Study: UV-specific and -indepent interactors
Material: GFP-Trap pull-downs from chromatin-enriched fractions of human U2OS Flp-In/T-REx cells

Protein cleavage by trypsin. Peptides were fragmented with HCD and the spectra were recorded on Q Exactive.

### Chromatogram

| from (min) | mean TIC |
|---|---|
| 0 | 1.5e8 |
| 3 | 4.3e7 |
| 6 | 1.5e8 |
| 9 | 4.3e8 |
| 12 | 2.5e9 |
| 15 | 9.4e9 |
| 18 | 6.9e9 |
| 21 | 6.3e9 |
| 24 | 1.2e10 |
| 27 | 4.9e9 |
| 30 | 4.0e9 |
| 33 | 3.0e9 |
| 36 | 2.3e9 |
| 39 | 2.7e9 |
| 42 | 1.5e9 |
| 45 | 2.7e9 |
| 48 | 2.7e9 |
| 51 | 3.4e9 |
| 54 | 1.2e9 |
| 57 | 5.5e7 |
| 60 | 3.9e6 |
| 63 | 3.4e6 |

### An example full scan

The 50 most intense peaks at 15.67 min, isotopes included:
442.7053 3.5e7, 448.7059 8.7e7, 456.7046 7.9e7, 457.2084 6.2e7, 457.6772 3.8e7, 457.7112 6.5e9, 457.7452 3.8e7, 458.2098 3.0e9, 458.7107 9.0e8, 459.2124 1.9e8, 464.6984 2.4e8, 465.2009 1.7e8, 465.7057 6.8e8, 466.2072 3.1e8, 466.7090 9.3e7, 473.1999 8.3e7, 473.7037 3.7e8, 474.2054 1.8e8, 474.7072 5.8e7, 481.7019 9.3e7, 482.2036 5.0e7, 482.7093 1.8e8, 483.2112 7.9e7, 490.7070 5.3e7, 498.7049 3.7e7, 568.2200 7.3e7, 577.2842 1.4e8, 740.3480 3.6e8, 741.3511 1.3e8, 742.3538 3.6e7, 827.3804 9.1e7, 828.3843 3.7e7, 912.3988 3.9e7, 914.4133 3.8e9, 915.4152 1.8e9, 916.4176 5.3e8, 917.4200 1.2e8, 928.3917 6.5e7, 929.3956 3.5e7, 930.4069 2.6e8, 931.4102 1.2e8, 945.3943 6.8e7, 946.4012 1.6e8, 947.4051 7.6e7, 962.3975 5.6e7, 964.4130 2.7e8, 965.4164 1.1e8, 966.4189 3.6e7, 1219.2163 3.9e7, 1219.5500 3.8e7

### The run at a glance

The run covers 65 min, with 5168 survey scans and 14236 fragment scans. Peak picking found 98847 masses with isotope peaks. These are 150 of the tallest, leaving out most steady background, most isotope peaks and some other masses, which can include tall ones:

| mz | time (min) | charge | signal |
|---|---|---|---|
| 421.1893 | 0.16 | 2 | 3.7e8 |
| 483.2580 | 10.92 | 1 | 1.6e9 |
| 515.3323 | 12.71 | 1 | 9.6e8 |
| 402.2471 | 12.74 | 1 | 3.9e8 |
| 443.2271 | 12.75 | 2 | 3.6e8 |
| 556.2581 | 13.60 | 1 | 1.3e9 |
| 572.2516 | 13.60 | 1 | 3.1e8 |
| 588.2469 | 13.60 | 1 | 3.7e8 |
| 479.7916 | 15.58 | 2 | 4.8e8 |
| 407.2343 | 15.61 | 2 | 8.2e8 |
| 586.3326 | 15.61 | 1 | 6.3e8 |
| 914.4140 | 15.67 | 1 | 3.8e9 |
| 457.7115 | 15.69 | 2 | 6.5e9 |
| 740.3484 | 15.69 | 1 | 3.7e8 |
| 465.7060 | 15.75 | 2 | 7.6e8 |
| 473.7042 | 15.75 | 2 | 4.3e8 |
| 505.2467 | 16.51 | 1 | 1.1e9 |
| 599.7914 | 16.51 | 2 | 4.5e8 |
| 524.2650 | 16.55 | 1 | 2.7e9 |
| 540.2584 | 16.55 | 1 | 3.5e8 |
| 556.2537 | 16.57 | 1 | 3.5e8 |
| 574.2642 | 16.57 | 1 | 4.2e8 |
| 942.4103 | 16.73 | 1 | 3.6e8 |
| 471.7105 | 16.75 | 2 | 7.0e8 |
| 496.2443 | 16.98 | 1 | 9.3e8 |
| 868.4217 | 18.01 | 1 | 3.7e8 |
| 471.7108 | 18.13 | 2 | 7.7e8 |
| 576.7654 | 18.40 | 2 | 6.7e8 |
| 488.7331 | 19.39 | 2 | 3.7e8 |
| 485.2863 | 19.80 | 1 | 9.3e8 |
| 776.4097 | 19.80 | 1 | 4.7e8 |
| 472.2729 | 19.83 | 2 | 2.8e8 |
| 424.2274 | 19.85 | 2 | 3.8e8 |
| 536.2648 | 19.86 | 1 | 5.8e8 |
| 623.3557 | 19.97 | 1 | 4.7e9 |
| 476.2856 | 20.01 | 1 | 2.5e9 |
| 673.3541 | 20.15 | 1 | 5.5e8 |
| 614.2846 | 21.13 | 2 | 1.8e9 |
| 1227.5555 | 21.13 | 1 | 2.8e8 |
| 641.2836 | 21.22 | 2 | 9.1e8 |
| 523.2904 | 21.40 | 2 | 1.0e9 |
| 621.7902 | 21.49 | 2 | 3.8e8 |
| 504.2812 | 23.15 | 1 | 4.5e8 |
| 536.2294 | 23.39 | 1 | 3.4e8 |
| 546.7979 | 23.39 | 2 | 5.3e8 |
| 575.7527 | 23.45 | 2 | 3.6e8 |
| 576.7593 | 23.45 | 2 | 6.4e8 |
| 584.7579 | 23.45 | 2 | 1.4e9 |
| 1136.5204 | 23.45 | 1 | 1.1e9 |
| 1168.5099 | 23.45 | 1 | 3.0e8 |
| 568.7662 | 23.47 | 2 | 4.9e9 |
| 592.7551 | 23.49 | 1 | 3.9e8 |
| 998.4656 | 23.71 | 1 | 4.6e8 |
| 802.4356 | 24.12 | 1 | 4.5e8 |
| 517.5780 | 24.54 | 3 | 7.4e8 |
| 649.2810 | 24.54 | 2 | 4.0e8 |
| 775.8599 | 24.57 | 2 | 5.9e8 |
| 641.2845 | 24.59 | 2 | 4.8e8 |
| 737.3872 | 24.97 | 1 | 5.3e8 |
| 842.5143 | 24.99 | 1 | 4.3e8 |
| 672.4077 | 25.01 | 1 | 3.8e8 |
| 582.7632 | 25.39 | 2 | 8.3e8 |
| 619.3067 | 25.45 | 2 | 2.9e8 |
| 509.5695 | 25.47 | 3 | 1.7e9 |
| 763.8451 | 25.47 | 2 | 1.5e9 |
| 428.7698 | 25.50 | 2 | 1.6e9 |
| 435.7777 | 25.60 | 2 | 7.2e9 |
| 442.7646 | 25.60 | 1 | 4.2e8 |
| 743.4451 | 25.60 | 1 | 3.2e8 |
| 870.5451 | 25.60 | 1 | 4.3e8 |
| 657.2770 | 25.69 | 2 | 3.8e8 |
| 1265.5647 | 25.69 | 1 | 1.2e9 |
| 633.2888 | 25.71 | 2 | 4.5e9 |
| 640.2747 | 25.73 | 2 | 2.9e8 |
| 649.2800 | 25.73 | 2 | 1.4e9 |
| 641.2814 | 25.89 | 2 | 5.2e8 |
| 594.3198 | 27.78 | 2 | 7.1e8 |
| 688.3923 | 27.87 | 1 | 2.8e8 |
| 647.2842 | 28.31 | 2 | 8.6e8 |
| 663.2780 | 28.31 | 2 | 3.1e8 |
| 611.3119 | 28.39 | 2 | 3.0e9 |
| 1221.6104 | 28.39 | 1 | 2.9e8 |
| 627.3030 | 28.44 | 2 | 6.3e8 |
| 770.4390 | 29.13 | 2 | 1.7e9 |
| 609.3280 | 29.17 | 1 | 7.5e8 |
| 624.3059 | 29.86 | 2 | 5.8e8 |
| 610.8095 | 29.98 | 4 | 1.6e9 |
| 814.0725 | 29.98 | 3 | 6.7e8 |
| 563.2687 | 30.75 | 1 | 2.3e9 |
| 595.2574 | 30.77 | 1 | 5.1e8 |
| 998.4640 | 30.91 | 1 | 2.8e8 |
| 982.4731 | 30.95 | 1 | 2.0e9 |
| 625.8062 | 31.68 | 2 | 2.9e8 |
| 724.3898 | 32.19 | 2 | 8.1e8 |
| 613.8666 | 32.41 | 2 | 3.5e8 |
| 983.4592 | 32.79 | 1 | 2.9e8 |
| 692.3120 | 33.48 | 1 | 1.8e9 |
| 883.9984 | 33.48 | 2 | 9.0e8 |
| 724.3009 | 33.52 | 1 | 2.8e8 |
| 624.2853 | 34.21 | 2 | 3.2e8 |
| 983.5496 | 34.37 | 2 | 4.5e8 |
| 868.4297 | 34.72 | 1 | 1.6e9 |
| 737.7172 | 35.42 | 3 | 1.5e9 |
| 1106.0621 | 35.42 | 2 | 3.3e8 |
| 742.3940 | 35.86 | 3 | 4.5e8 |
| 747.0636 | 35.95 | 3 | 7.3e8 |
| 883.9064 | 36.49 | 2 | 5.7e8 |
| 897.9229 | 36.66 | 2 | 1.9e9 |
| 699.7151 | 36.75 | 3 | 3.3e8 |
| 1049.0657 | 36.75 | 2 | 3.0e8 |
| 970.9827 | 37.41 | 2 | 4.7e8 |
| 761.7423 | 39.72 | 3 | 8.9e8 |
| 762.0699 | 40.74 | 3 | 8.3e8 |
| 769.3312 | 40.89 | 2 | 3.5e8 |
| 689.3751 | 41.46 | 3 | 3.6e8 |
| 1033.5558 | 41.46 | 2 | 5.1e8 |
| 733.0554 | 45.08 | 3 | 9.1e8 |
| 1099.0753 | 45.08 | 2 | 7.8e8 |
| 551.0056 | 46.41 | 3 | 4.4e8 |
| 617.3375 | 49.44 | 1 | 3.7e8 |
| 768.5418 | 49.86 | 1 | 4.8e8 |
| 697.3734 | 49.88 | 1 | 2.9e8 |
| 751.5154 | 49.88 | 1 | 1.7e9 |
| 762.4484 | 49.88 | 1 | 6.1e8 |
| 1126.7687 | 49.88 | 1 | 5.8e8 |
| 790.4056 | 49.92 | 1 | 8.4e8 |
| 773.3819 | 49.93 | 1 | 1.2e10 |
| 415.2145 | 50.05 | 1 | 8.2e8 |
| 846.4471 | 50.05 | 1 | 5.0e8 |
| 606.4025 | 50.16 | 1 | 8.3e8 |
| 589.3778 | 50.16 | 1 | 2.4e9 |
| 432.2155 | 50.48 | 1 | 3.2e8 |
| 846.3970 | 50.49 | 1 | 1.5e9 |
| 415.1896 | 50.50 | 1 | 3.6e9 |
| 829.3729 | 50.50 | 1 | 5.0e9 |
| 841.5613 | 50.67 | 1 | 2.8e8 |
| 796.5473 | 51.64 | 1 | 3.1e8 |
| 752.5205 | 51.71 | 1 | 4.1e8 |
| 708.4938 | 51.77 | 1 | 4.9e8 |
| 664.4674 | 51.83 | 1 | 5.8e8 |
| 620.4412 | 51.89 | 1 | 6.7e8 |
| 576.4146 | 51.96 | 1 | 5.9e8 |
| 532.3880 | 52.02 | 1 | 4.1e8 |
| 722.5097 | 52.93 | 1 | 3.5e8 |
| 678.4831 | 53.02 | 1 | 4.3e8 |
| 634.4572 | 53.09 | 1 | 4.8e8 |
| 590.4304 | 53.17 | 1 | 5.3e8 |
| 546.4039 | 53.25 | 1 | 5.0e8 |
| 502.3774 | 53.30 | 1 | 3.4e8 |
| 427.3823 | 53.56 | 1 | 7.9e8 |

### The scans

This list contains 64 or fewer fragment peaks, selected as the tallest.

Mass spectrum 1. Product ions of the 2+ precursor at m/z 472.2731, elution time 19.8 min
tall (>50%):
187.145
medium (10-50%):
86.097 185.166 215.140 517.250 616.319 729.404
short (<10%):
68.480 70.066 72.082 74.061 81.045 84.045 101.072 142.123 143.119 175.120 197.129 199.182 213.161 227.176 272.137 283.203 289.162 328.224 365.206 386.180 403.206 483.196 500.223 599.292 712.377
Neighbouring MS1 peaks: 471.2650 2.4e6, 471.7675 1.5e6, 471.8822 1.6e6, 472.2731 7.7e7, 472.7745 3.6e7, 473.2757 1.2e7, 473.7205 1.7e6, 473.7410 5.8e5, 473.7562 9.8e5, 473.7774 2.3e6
Candidates, best first: {"TLLVNNNR": "99%"}
Labelled peaks: Imm-V at 72.08; a1 at 74.06; Imm-L/I at 86.10; y1 at 175.12; internal LV-CO at 185.17; a2 at 187.15; b2-H2O at 197.13; internal LL-CO at 199.18; internal LV at 213.16; b2 at 215.14; internal LL at 227.18; y2-NH3 at 272.14; y2 at 289.16; b3 at 328.22; y6++ at 365.21; y3-NH3 at 386.18; y3 at 403.21; y4-NH3 at 500.22; y4 at 517.25; y5-NH3 at 599.29; y5 at 616.32; y6-NH3 at 712.38; y6 at 729.40

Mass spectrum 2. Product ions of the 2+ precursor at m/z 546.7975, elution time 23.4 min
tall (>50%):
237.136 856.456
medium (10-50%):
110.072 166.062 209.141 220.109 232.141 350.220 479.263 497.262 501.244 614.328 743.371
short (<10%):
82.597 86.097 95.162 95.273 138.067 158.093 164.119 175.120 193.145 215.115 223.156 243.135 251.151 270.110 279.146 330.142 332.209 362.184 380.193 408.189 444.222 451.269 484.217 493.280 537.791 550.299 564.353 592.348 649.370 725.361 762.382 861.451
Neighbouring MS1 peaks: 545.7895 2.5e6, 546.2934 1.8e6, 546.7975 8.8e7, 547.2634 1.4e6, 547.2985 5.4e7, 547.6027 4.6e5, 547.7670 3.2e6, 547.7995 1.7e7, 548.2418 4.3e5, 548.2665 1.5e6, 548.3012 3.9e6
Candidates, best first: {"VHIEIGPDGR": "99%"}
Labelled peaks: Imm-L/I at 86.10; Imm-H at 110.07; y1-NH3 at 158.09; y1 at 175.12; a2 at 209.14; y2-NH3 at 215.12; internal HI-CO at 223.16; y2 at 232.14; b2 at 237.14; internal IE at 243.14; internal HI at 251.15; internal GPD at 270.11; y3-NH3 at 330.14; b3-H2O at 332.21; b3 at 350.22; internal HIE-H2O at 362.18; internal HIE at 380.19; y4 at 444.22; a4 at 451.27; b4 at 479.26; y5-NH3 at 484.22; internal HIEI at 493.28; y9++ at 497.26; y5 at 501.24; precursor-H2O++ at 537.79; a5 at 564.35; b5 at 592.35; y6 at 614.33; b6 at 649.37; y7-H2O at 725.36; y7 at 743.37; y8 at 856.46; b8 at 861.45

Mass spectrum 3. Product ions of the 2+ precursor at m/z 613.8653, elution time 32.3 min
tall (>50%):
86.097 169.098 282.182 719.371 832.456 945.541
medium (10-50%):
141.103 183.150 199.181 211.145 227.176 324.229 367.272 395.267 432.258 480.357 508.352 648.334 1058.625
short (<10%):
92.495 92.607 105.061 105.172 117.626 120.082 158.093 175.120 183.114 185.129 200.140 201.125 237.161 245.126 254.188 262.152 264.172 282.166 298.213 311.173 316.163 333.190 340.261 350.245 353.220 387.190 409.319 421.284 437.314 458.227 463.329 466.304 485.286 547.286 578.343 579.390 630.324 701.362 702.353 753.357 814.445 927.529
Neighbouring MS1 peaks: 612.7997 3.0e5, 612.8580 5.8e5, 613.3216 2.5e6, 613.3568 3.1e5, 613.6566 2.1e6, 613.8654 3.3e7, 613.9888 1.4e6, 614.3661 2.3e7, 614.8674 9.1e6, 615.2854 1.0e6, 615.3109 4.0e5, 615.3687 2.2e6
Candidates, best first: {"APILIATDVASR": "99%"}
Labelled peaks: Imm-L/I at 86.10; a2 at 141.10; y1-NH3 at 158.09; b2 at 169.10; y1 at 175.12; internal PI-CO at 183.15; internal IA at 185.13; internal IL-CO at 199.18; internal PI at 211.15; internal IL at 227.18; y2-NH3 at 245.13; a3 at 254.19; y2 at 262.15; b3-H2O at 264.17; b3 at 282.18; internal LIA at 298.21; y3-NH3 at 316.16; internal PIL at 324.23; y3 at 333.19; internal ILI at 340.26; a4 at 367.27; internal ATDV at 387.19; b4 at 395.27; y4 at 432.26; internal PILI at 437.31; a5 at 480.36; b5 at 508.35; y5 at 547.29; y11++ at 578.34; b6 at 579.39; y6-H2O at 630.32; y6 at 648.33; y7-H2O at 701.36; y7 at 719.37; y8-H2O at 814.45; y8 at 832.46; y9-H2O at 927.53; y9 at 945.54; y10 at 1058.63

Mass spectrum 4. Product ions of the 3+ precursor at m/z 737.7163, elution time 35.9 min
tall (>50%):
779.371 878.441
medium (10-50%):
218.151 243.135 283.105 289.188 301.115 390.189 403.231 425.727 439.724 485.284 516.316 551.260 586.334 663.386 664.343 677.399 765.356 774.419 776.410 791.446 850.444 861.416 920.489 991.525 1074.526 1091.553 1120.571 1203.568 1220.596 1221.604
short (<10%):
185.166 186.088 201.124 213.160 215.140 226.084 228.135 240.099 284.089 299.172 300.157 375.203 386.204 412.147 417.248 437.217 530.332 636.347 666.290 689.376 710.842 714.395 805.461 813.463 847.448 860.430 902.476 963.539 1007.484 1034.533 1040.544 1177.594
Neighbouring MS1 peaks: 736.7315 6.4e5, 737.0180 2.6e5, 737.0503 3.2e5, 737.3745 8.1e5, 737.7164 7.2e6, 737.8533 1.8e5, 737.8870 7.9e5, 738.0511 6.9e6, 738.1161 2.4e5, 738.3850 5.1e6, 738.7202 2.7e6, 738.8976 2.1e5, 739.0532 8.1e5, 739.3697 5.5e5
Candidates, best first: {"LGEHNIDVLEGNEQFINAAK": "99%"}
Labelled peaks: internal VL-CO at 185.17; internal NA at 186.09; y2-NH3 at 201.12; internal VL at 213.16; internal LE-CO at 215.14; y2 at 218.15; internal NI at 228.14; internal LE at 243.14; internal EGN-H2O at 283.11; y3 at 289.19; internal INA at 299.17; b3 at 300.16; internal EGN at 301.12; internal FIN at 375.20; y4-NH3 at 386.20; b7++ at 390.19; y4 at 403.23; b4 at 437.22; b8++ at 439.72; y5 at 516.32; b5 at 551.26; a6 at 636.35; y6 at 663.39; b6 at 664.34; b13++ at 710.84; y7-NH3 at 774.42; b7 at 779.37; y7 at 791.45; a8 at 850.44; b8-H2O at 860.43; b8-NH3 at 861.42; b8 at 878.44; y8-H2O at 902.48; y8 at 920.49; b9 at 991.53; y9 at 1034.53; y10-NH3 at 1074.53; y10 at 1091.55; b10 at 1120.57; b11 at 1177.59; y11-NH3 at 1203.57; y11 at 1220.60; y11 M+1 at 1221.60

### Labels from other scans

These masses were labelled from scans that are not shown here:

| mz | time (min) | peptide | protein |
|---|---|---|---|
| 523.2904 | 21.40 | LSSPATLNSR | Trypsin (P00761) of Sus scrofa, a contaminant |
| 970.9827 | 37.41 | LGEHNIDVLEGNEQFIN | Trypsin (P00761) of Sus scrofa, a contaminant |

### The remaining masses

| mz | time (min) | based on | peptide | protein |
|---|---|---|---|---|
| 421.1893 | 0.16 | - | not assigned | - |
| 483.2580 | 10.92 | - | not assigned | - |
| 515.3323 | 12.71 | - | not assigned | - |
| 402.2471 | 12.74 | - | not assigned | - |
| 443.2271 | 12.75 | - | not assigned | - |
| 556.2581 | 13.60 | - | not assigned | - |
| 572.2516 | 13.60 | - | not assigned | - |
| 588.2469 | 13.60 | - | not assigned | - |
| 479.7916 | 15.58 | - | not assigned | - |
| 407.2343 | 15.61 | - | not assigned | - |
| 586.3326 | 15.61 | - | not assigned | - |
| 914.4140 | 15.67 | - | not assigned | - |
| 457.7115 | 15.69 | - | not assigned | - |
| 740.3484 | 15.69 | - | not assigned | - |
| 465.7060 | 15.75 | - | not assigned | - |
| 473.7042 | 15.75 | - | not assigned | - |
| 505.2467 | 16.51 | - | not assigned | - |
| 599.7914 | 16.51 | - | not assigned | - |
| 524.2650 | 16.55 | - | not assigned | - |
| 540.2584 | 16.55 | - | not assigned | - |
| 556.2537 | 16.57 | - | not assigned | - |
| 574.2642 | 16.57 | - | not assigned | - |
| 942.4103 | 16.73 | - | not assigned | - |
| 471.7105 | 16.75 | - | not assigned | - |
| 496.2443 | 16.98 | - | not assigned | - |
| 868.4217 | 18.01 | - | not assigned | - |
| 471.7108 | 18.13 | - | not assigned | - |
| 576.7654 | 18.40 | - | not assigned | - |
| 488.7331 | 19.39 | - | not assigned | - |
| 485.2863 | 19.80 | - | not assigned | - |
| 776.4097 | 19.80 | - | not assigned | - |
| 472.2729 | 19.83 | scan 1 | TLLVNNNR | SNRPA1 |
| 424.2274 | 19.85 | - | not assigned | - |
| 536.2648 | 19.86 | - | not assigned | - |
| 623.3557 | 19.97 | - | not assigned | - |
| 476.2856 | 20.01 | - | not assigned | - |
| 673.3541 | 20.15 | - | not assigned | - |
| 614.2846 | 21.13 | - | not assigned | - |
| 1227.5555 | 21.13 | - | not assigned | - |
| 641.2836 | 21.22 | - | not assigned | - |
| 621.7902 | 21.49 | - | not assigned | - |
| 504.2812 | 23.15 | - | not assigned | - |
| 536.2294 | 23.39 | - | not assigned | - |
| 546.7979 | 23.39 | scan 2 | VHIEIGPDGR | HNRNPH1 (or a close relative) |
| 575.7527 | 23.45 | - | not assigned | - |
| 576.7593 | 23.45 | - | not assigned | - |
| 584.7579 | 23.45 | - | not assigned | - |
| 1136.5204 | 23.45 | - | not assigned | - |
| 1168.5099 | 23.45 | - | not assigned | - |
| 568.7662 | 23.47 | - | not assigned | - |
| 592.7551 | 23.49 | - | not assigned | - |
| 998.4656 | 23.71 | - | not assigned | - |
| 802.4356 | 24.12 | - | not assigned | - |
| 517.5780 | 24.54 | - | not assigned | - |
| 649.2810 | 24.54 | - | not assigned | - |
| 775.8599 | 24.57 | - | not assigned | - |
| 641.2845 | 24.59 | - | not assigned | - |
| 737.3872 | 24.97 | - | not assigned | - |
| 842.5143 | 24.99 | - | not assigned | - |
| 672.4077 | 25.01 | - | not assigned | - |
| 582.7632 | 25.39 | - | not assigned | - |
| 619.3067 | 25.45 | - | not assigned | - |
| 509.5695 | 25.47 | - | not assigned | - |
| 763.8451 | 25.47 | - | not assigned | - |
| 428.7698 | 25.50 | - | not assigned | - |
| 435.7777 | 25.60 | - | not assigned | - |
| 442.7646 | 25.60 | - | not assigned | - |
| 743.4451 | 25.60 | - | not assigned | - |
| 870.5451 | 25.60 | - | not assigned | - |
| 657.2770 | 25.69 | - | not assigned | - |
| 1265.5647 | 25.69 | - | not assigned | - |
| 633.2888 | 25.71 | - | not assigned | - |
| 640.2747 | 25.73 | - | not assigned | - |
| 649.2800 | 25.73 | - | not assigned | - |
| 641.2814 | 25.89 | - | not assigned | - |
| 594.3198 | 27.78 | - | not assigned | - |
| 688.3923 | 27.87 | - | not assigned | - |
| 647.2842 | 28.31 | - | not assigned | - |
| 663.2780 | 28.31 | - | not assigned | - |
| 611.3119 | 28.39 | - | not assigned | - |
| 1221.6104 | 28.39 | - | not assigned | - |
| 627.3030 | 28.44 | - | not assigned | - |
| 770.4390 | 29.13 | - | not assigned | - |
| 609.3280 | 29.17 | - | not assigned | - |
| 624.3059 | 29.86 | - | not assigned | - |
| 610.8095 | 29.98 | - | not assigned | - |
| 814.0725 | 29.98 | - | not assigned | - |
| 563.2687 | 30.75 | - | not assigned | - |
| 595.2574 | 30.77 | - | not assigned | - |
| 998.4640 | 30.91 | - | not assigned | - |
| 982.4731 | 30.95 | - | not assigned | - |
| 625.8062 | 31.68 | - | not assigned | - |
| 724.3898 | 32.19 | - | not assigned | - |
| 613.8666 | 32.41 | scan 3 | APILIATDVASR | DDX5 (or a close relative) |
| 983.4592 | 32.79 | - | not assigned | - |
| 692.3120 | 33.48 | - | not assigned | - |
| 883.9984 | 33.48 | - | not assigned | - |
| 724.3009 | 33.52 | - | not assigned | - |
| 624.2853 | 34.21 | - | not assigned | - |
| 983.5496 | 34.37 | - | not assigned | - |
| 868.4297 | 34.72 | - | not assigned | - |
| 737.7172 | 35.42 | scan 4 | LGEHNIDVLEGNEQFINAAK | Trypsin (P00761) of Sus scrofa, a contaminant |
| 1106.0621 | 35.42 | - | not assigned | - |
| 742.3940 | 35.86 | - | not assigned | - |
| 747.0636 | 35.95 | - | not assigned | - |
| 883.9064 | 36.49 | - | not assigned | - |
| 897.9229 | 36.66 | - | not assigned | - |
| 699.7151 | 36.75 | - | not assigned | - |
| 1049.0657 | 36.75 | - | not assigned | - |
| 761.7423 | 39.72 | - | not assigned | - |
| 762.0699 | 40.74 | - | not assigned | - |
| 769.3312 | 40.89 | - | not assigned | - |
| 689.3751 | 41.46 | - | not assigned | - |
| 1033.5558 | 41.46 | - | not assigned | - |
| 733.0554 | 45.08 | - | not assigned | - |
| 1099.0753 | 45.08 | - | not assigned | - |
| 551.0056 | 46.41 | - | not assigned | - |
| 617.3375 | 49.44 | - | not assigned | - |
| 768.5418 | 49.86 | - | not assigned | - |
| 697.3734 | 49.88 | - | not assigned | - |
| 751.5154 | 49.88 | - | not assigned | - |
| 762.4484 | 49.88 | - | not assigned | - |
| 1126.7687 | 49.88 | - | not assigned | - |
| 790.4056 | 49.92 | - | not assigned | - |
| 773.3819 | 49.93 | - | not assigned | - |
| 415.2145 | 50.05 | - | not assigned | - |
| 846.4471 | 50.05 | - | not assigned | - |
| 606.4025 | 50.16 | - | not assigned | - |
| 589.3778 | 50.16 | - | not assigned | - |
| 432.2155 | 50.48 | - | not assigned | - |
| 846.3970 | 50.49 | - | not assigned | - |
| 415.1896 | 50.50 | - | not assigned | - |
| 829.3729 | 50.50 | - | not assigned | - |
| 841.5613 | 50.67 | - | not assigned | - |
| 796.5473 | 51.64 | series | probably an ethoxylated polymer, in a series with steps of C2H4O | - |
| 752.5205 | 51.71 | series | probably an ethoxylated polymer, in a series with steps of C2H4O | - |
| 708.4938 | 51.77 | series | probably an ethoxylated polymer, in a series with steps of C2H4O | - |
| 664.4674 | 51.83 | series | probably an ethoxylated polymer, in a series with steps of C2H4O | - |
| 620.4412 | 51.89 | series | probably an ethoxylated polymer, in a series with steps of C2H4O | - |
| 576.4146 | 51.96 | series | probably an ethoxylated polymer, in a series with steps of C2H4O | - |
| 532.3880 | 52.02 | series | probably an ethoxylated polymer, in a series with steps of C2H4O | - |
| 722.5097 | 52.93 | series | probably an ethoxylated polymer, in a series with steps of C2H4O | - |
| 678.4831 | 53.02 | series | probably an ethoxylated polymer, in a series with steps of C2H4O | - |
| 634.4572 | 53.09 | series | probably an ethoxylated polymer, in a series with steps of C2H4O | - |
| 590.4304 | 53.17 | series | probably an ethoxylated polymer, in a series with steps of C2H4O | - |
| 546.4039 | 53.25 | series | probably an ethoxylated polymer, in a series with steps of C2H4O | - |
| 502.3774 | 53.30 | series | probably an ethoxylated polymer, in a series with steps of C2H4O | - |
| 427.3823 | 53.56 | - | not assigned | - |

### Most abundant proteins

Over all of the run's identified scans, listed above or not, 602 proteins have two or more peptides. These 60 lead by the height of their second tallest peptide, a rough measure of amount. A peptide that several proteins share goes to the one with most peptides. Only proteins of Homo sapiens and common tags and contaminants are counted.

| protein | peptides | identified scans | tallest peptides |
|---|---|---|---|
| Trypsin (P00761, Sus scrofa), a common contaminant | 26 | 49 | 2.3e9 1.5e9 1.0e9 |
| U2 small nuclear ribonucleoprotein A' (SNRPA1, P09661) | 16 | 20 | 2.8e8 2.4e8 1.6e8 |
| Peroxiredoxin-1 (PRDX1, Q06830) | 12 | 18 | 2.4e8 2.2e8 1.9e8 |
| Annexin A2 (ANXA2, P07355) | 23 | 30 | 2.7e8 2.1e8 1.8e8 |
| Probable ATP-dependent RNA helicase DDX5 (DDX5, P17844) | 36 | 47 | 3.5e8 2.0e8 1.1e8 |
| Vimentin (VIM, P08670) | 29 | 42 | 2.5e8 2.0e8 1.0e8 |
| ADP/ATP translocase 2 (SLC25A5, P05141) | 24 | 34 | 2.5e8 1.9e8 1.5e8 |
| Actin, cytoplasmic 2 (ACTG1, P63261) (or a close relative) | 23 | 41 | 2.3e8 1.8e8 1.6e8 |
| Elongation factor 1-alpha 1 (EEF1A1, P68104) (or a close relative) | 22 | 36 | 3.7e8 1.8e8 1.2e8 |
| UV-stimulated scaffold protein A (UVSSA, Q2YD98) | 29 | 39 | 1.6e8 1.3e8 6.7e7 |
| Thioredoxin (TXN, P10599) | 4 | 4 | 1.4e8 9.2e7 2.1e7 |
| Galectin-1 (LGALS1, P09382) | 4 | 11 | 1.3e8 8.3e7 7.2e7 |
| Heterogeneous nuclear ribonucleoprotein H (HNRNPH1, P31943) | 19 | 24 | 5.3e8 8.0e7 4.9e7 |
| Histone H4 (H4C1, P62805) | 6 | 9 | 1.2e8 7.9e7 7.0e7 |
| Tubulin beta chain (TUBB, P07437) | 23 | 42 | 1.3e8 7.8e7 6.9e7 |
| ATP-dependent RNA helicase DDX3X (DDX3X, O00571) | 20 | 23 | 2.3e8 7.8e7 6.4e7 |
| Tubulin alpha-1A chain (TUBA1A, Q71U36) (or a close relative) | 15 | 21 | 1.3e8 7.7e7 7.6e7 |
| Heterogeneous nuclear ribonucleoprotein K (HNRNPK, P61978) | 19 | 29 | 9.8e7 7.3e7 4.7e7 |
| Peptidyl-prolyl cis-trans isomerase A (PPIA, P62937) | 6 | 9 | 9.5e7 7.3e7 2.9e7 |
| Heterogeneous nuclear ribonucleoprotein L (HNRNPL, P14866) | 17 | 35 | 7.6e7 6.7e7 4.2e7 |
| Probable ATP-dependent RNA helicase DDX17 (DDX17, Q92841) | 21 | 26 | 6.6e7 6.4e7 4.2e7 |
| Double-stranded RNA-specific adenosine deaminase (ADAR, P55265) | 46 | 75 | 8.8e7 6.1e7 6.0e7 |
| DNA replication licensing factor MCM3 (MCM3, P25205) | 37 | 42 | 8.1e7 6.0e7 5.1e7 |
| Polypyrimidine tract-binding protein 1 (PTBP1, P26599) | 20 | 32 | 7.2e7 5.9e7 3.8e7 |
| Immunoglobulin heavy variable 3-53 (IGHV3-53, P01767) (or a close relative) | 3 | 3 | 6.9e7 5.7e7 2.3e6 |
| Prelamin-A/C (LMNA, P02545) | 25 | 31 | 5.2e7 4.7e7 2.3e7 |
| Profilin-2 (PFN2, P35080) | 5 | 7 | 9.2e7 4.4e7 1.9e7 |
| Cytochrome b-c1 complex subunit 1, mitochondrial (UQCRC1, P31930) | 19 | 27 | 7.0e7 4.0e7 2.6e7 |
| Cofilin-1 (CFL1, P23528) | 8 | 11 | 6.7e7 3.9e7 3.1e7 |
| Non-selective voltage-gated ion channel VDAC2 (VDAC2, P45880) | 7 | 8 | 4.7e7 3.8e7 2.8e7 |
| Histone H2B type 3-B (H2BC26, Q8N257) (or a close relative) | 5 | 7 | 6.5e7 3.7e7 1.8e7 |
| Heterogeneous nuclear ribonucleoprotein A3 (HNRNPA3, P51991) | 12 | 16 | 4.1e7 3.6e7 1.5e7 |
| Cysteine and glycine-rich protein 2 (CSRP2, Q16527) | 5 | 5 | 6.1e7 3.6e7 3.2e7 |
| DNA replication licensing factor MCM5 (MCM5, P33992) | 34 | 44 | 3.6e7 3.5e7 3.4e7 |
| ELAV-like protein 1 (ELAVL1, Q15717) | 11 | 17 | 9.0e7 3.4e7 3.0e7 |
| Histone H2AX (H2AX, P16104) | 8 | 10 | 7.7e7 3.1e7 2.9e7 |
| Heterogeneous nuclear ribonucleoprotein H2 (HNRNPH2, P55795) | 7 | 16 | 3.2e7 2.7e7 1.5e7 |
| Lamin-B1 (LMNB1, P20700) | 26 | 32 | 3.1e7 2.5e7 2.3e7 |
| Poly(rC)-binding protein 1 (PCBP1, Q15365) | 12 | 15 | 3.9e7 2.5e7 1.8e7 |
| Histone H3.3 (H3-3A, P84243) (or a close relative) | 3 | 3 | 3.9e7 2.5e7 6.5e6 |
| Heat shock cognate 71 kDa protein (HSPA8, P11142) | 20 | 27 | 3.1e7 2.3e7 1.9e7 |
| Heterogeneous nuclear ribonucleoprotein U (HNRNPU, Q00839) | 20 | 21 | 2.7e7 2.3e7 2.0e7 |
| Tudor-interacting repair regulator protein (NUDT16L1, Q9BRJ7) | 13 | 18 | 5.5e7 2.3e7 2.0e7 |
| Nuclear pore complex protein Nup155 (NUP155, O75694) | 35 | 46 | 2.9e7 2.2e7 2.2e7 |
| Keratin, type I cytoskeletal 9 (KRT9, P35527), a common contaminant | 15 | 17 | 3.7e7 2.2e7 1.5e7 |
| Protein RCC2 (RCC2, Q9P258) | 19 | 22 | 3.4e7 2.1e7 2.1e7 |
| Keratin, type II cytoskeletal 1 (KRT1, P04264), a common contaminant | 19 | 21 | 2.6e7 2.1e7 1.4e7 |
| Solute carrier family 25 member 3 (SLC25A3, Q00325) | 9 | 10 | 2.5e7 2.1e7 1.4e7 |
| Large ribosomal subunit protein eL38 (RPL38, P63173) | 6 | 7 | 2.1e7 2.0e7 5.5e6 |
| Immunoglobulin heavy variable 3-72 (IGHV3-72, A0A0B4J1Y9) | 3 | 3 | 5.5e7 2.0e7 8.3e6 |
| Heterogeneous nuclear ribonucleoprotein F (HNRNPF, P52597) | 10 | 14 | 3.0e7 1.9e7 1.3e7 |
| Nestin (NES, P48681) | 43 | 48 | 2.7e7 1.8e7 1.6e7 |
| PC4 and SFRS1-interacting protein (PSIP1, O75475) | 18 | 21 | 2.9e7 1.8e7 7.1e6 |
| Keratin, type II cytoskeletal 8 (KRT8, P05787) | 16 | 18 | 1.9e7 1.8e7 1.7e7 |
| Cytochrome b-c1 complex subunit 2, mitochondrial (UQCRC2, P22695) | 15 | 22 | 3.4e7 1.7e7 1.2e7 |
| Non-selective voltage-gated ion channel VDAC1 (VDAC1, P21796) | 10 | 11 | 3.3e7 1.7e7 1.3e7 |
| SERPINE1 mRNA-binding protein 1 (SERBP1, Q8NC51) | 7 | 8 | 2.0e7 1.7e7 9.9e6 |
| Matrin-3 (MATR3, P43243) | 24 | 27 | 2.5e7 1.6e7 1.5e7 |
| Mitochondrial carrier homolog 2 (MTCH2, Q9Y6C9) | 10 | 16 | 2.0e7 1.6e7 1.2e7 |
| CTP synthase 1 (CTPS1, P17812) | 14 | 15 | 2.7e7 1.6e7 1.6e7 |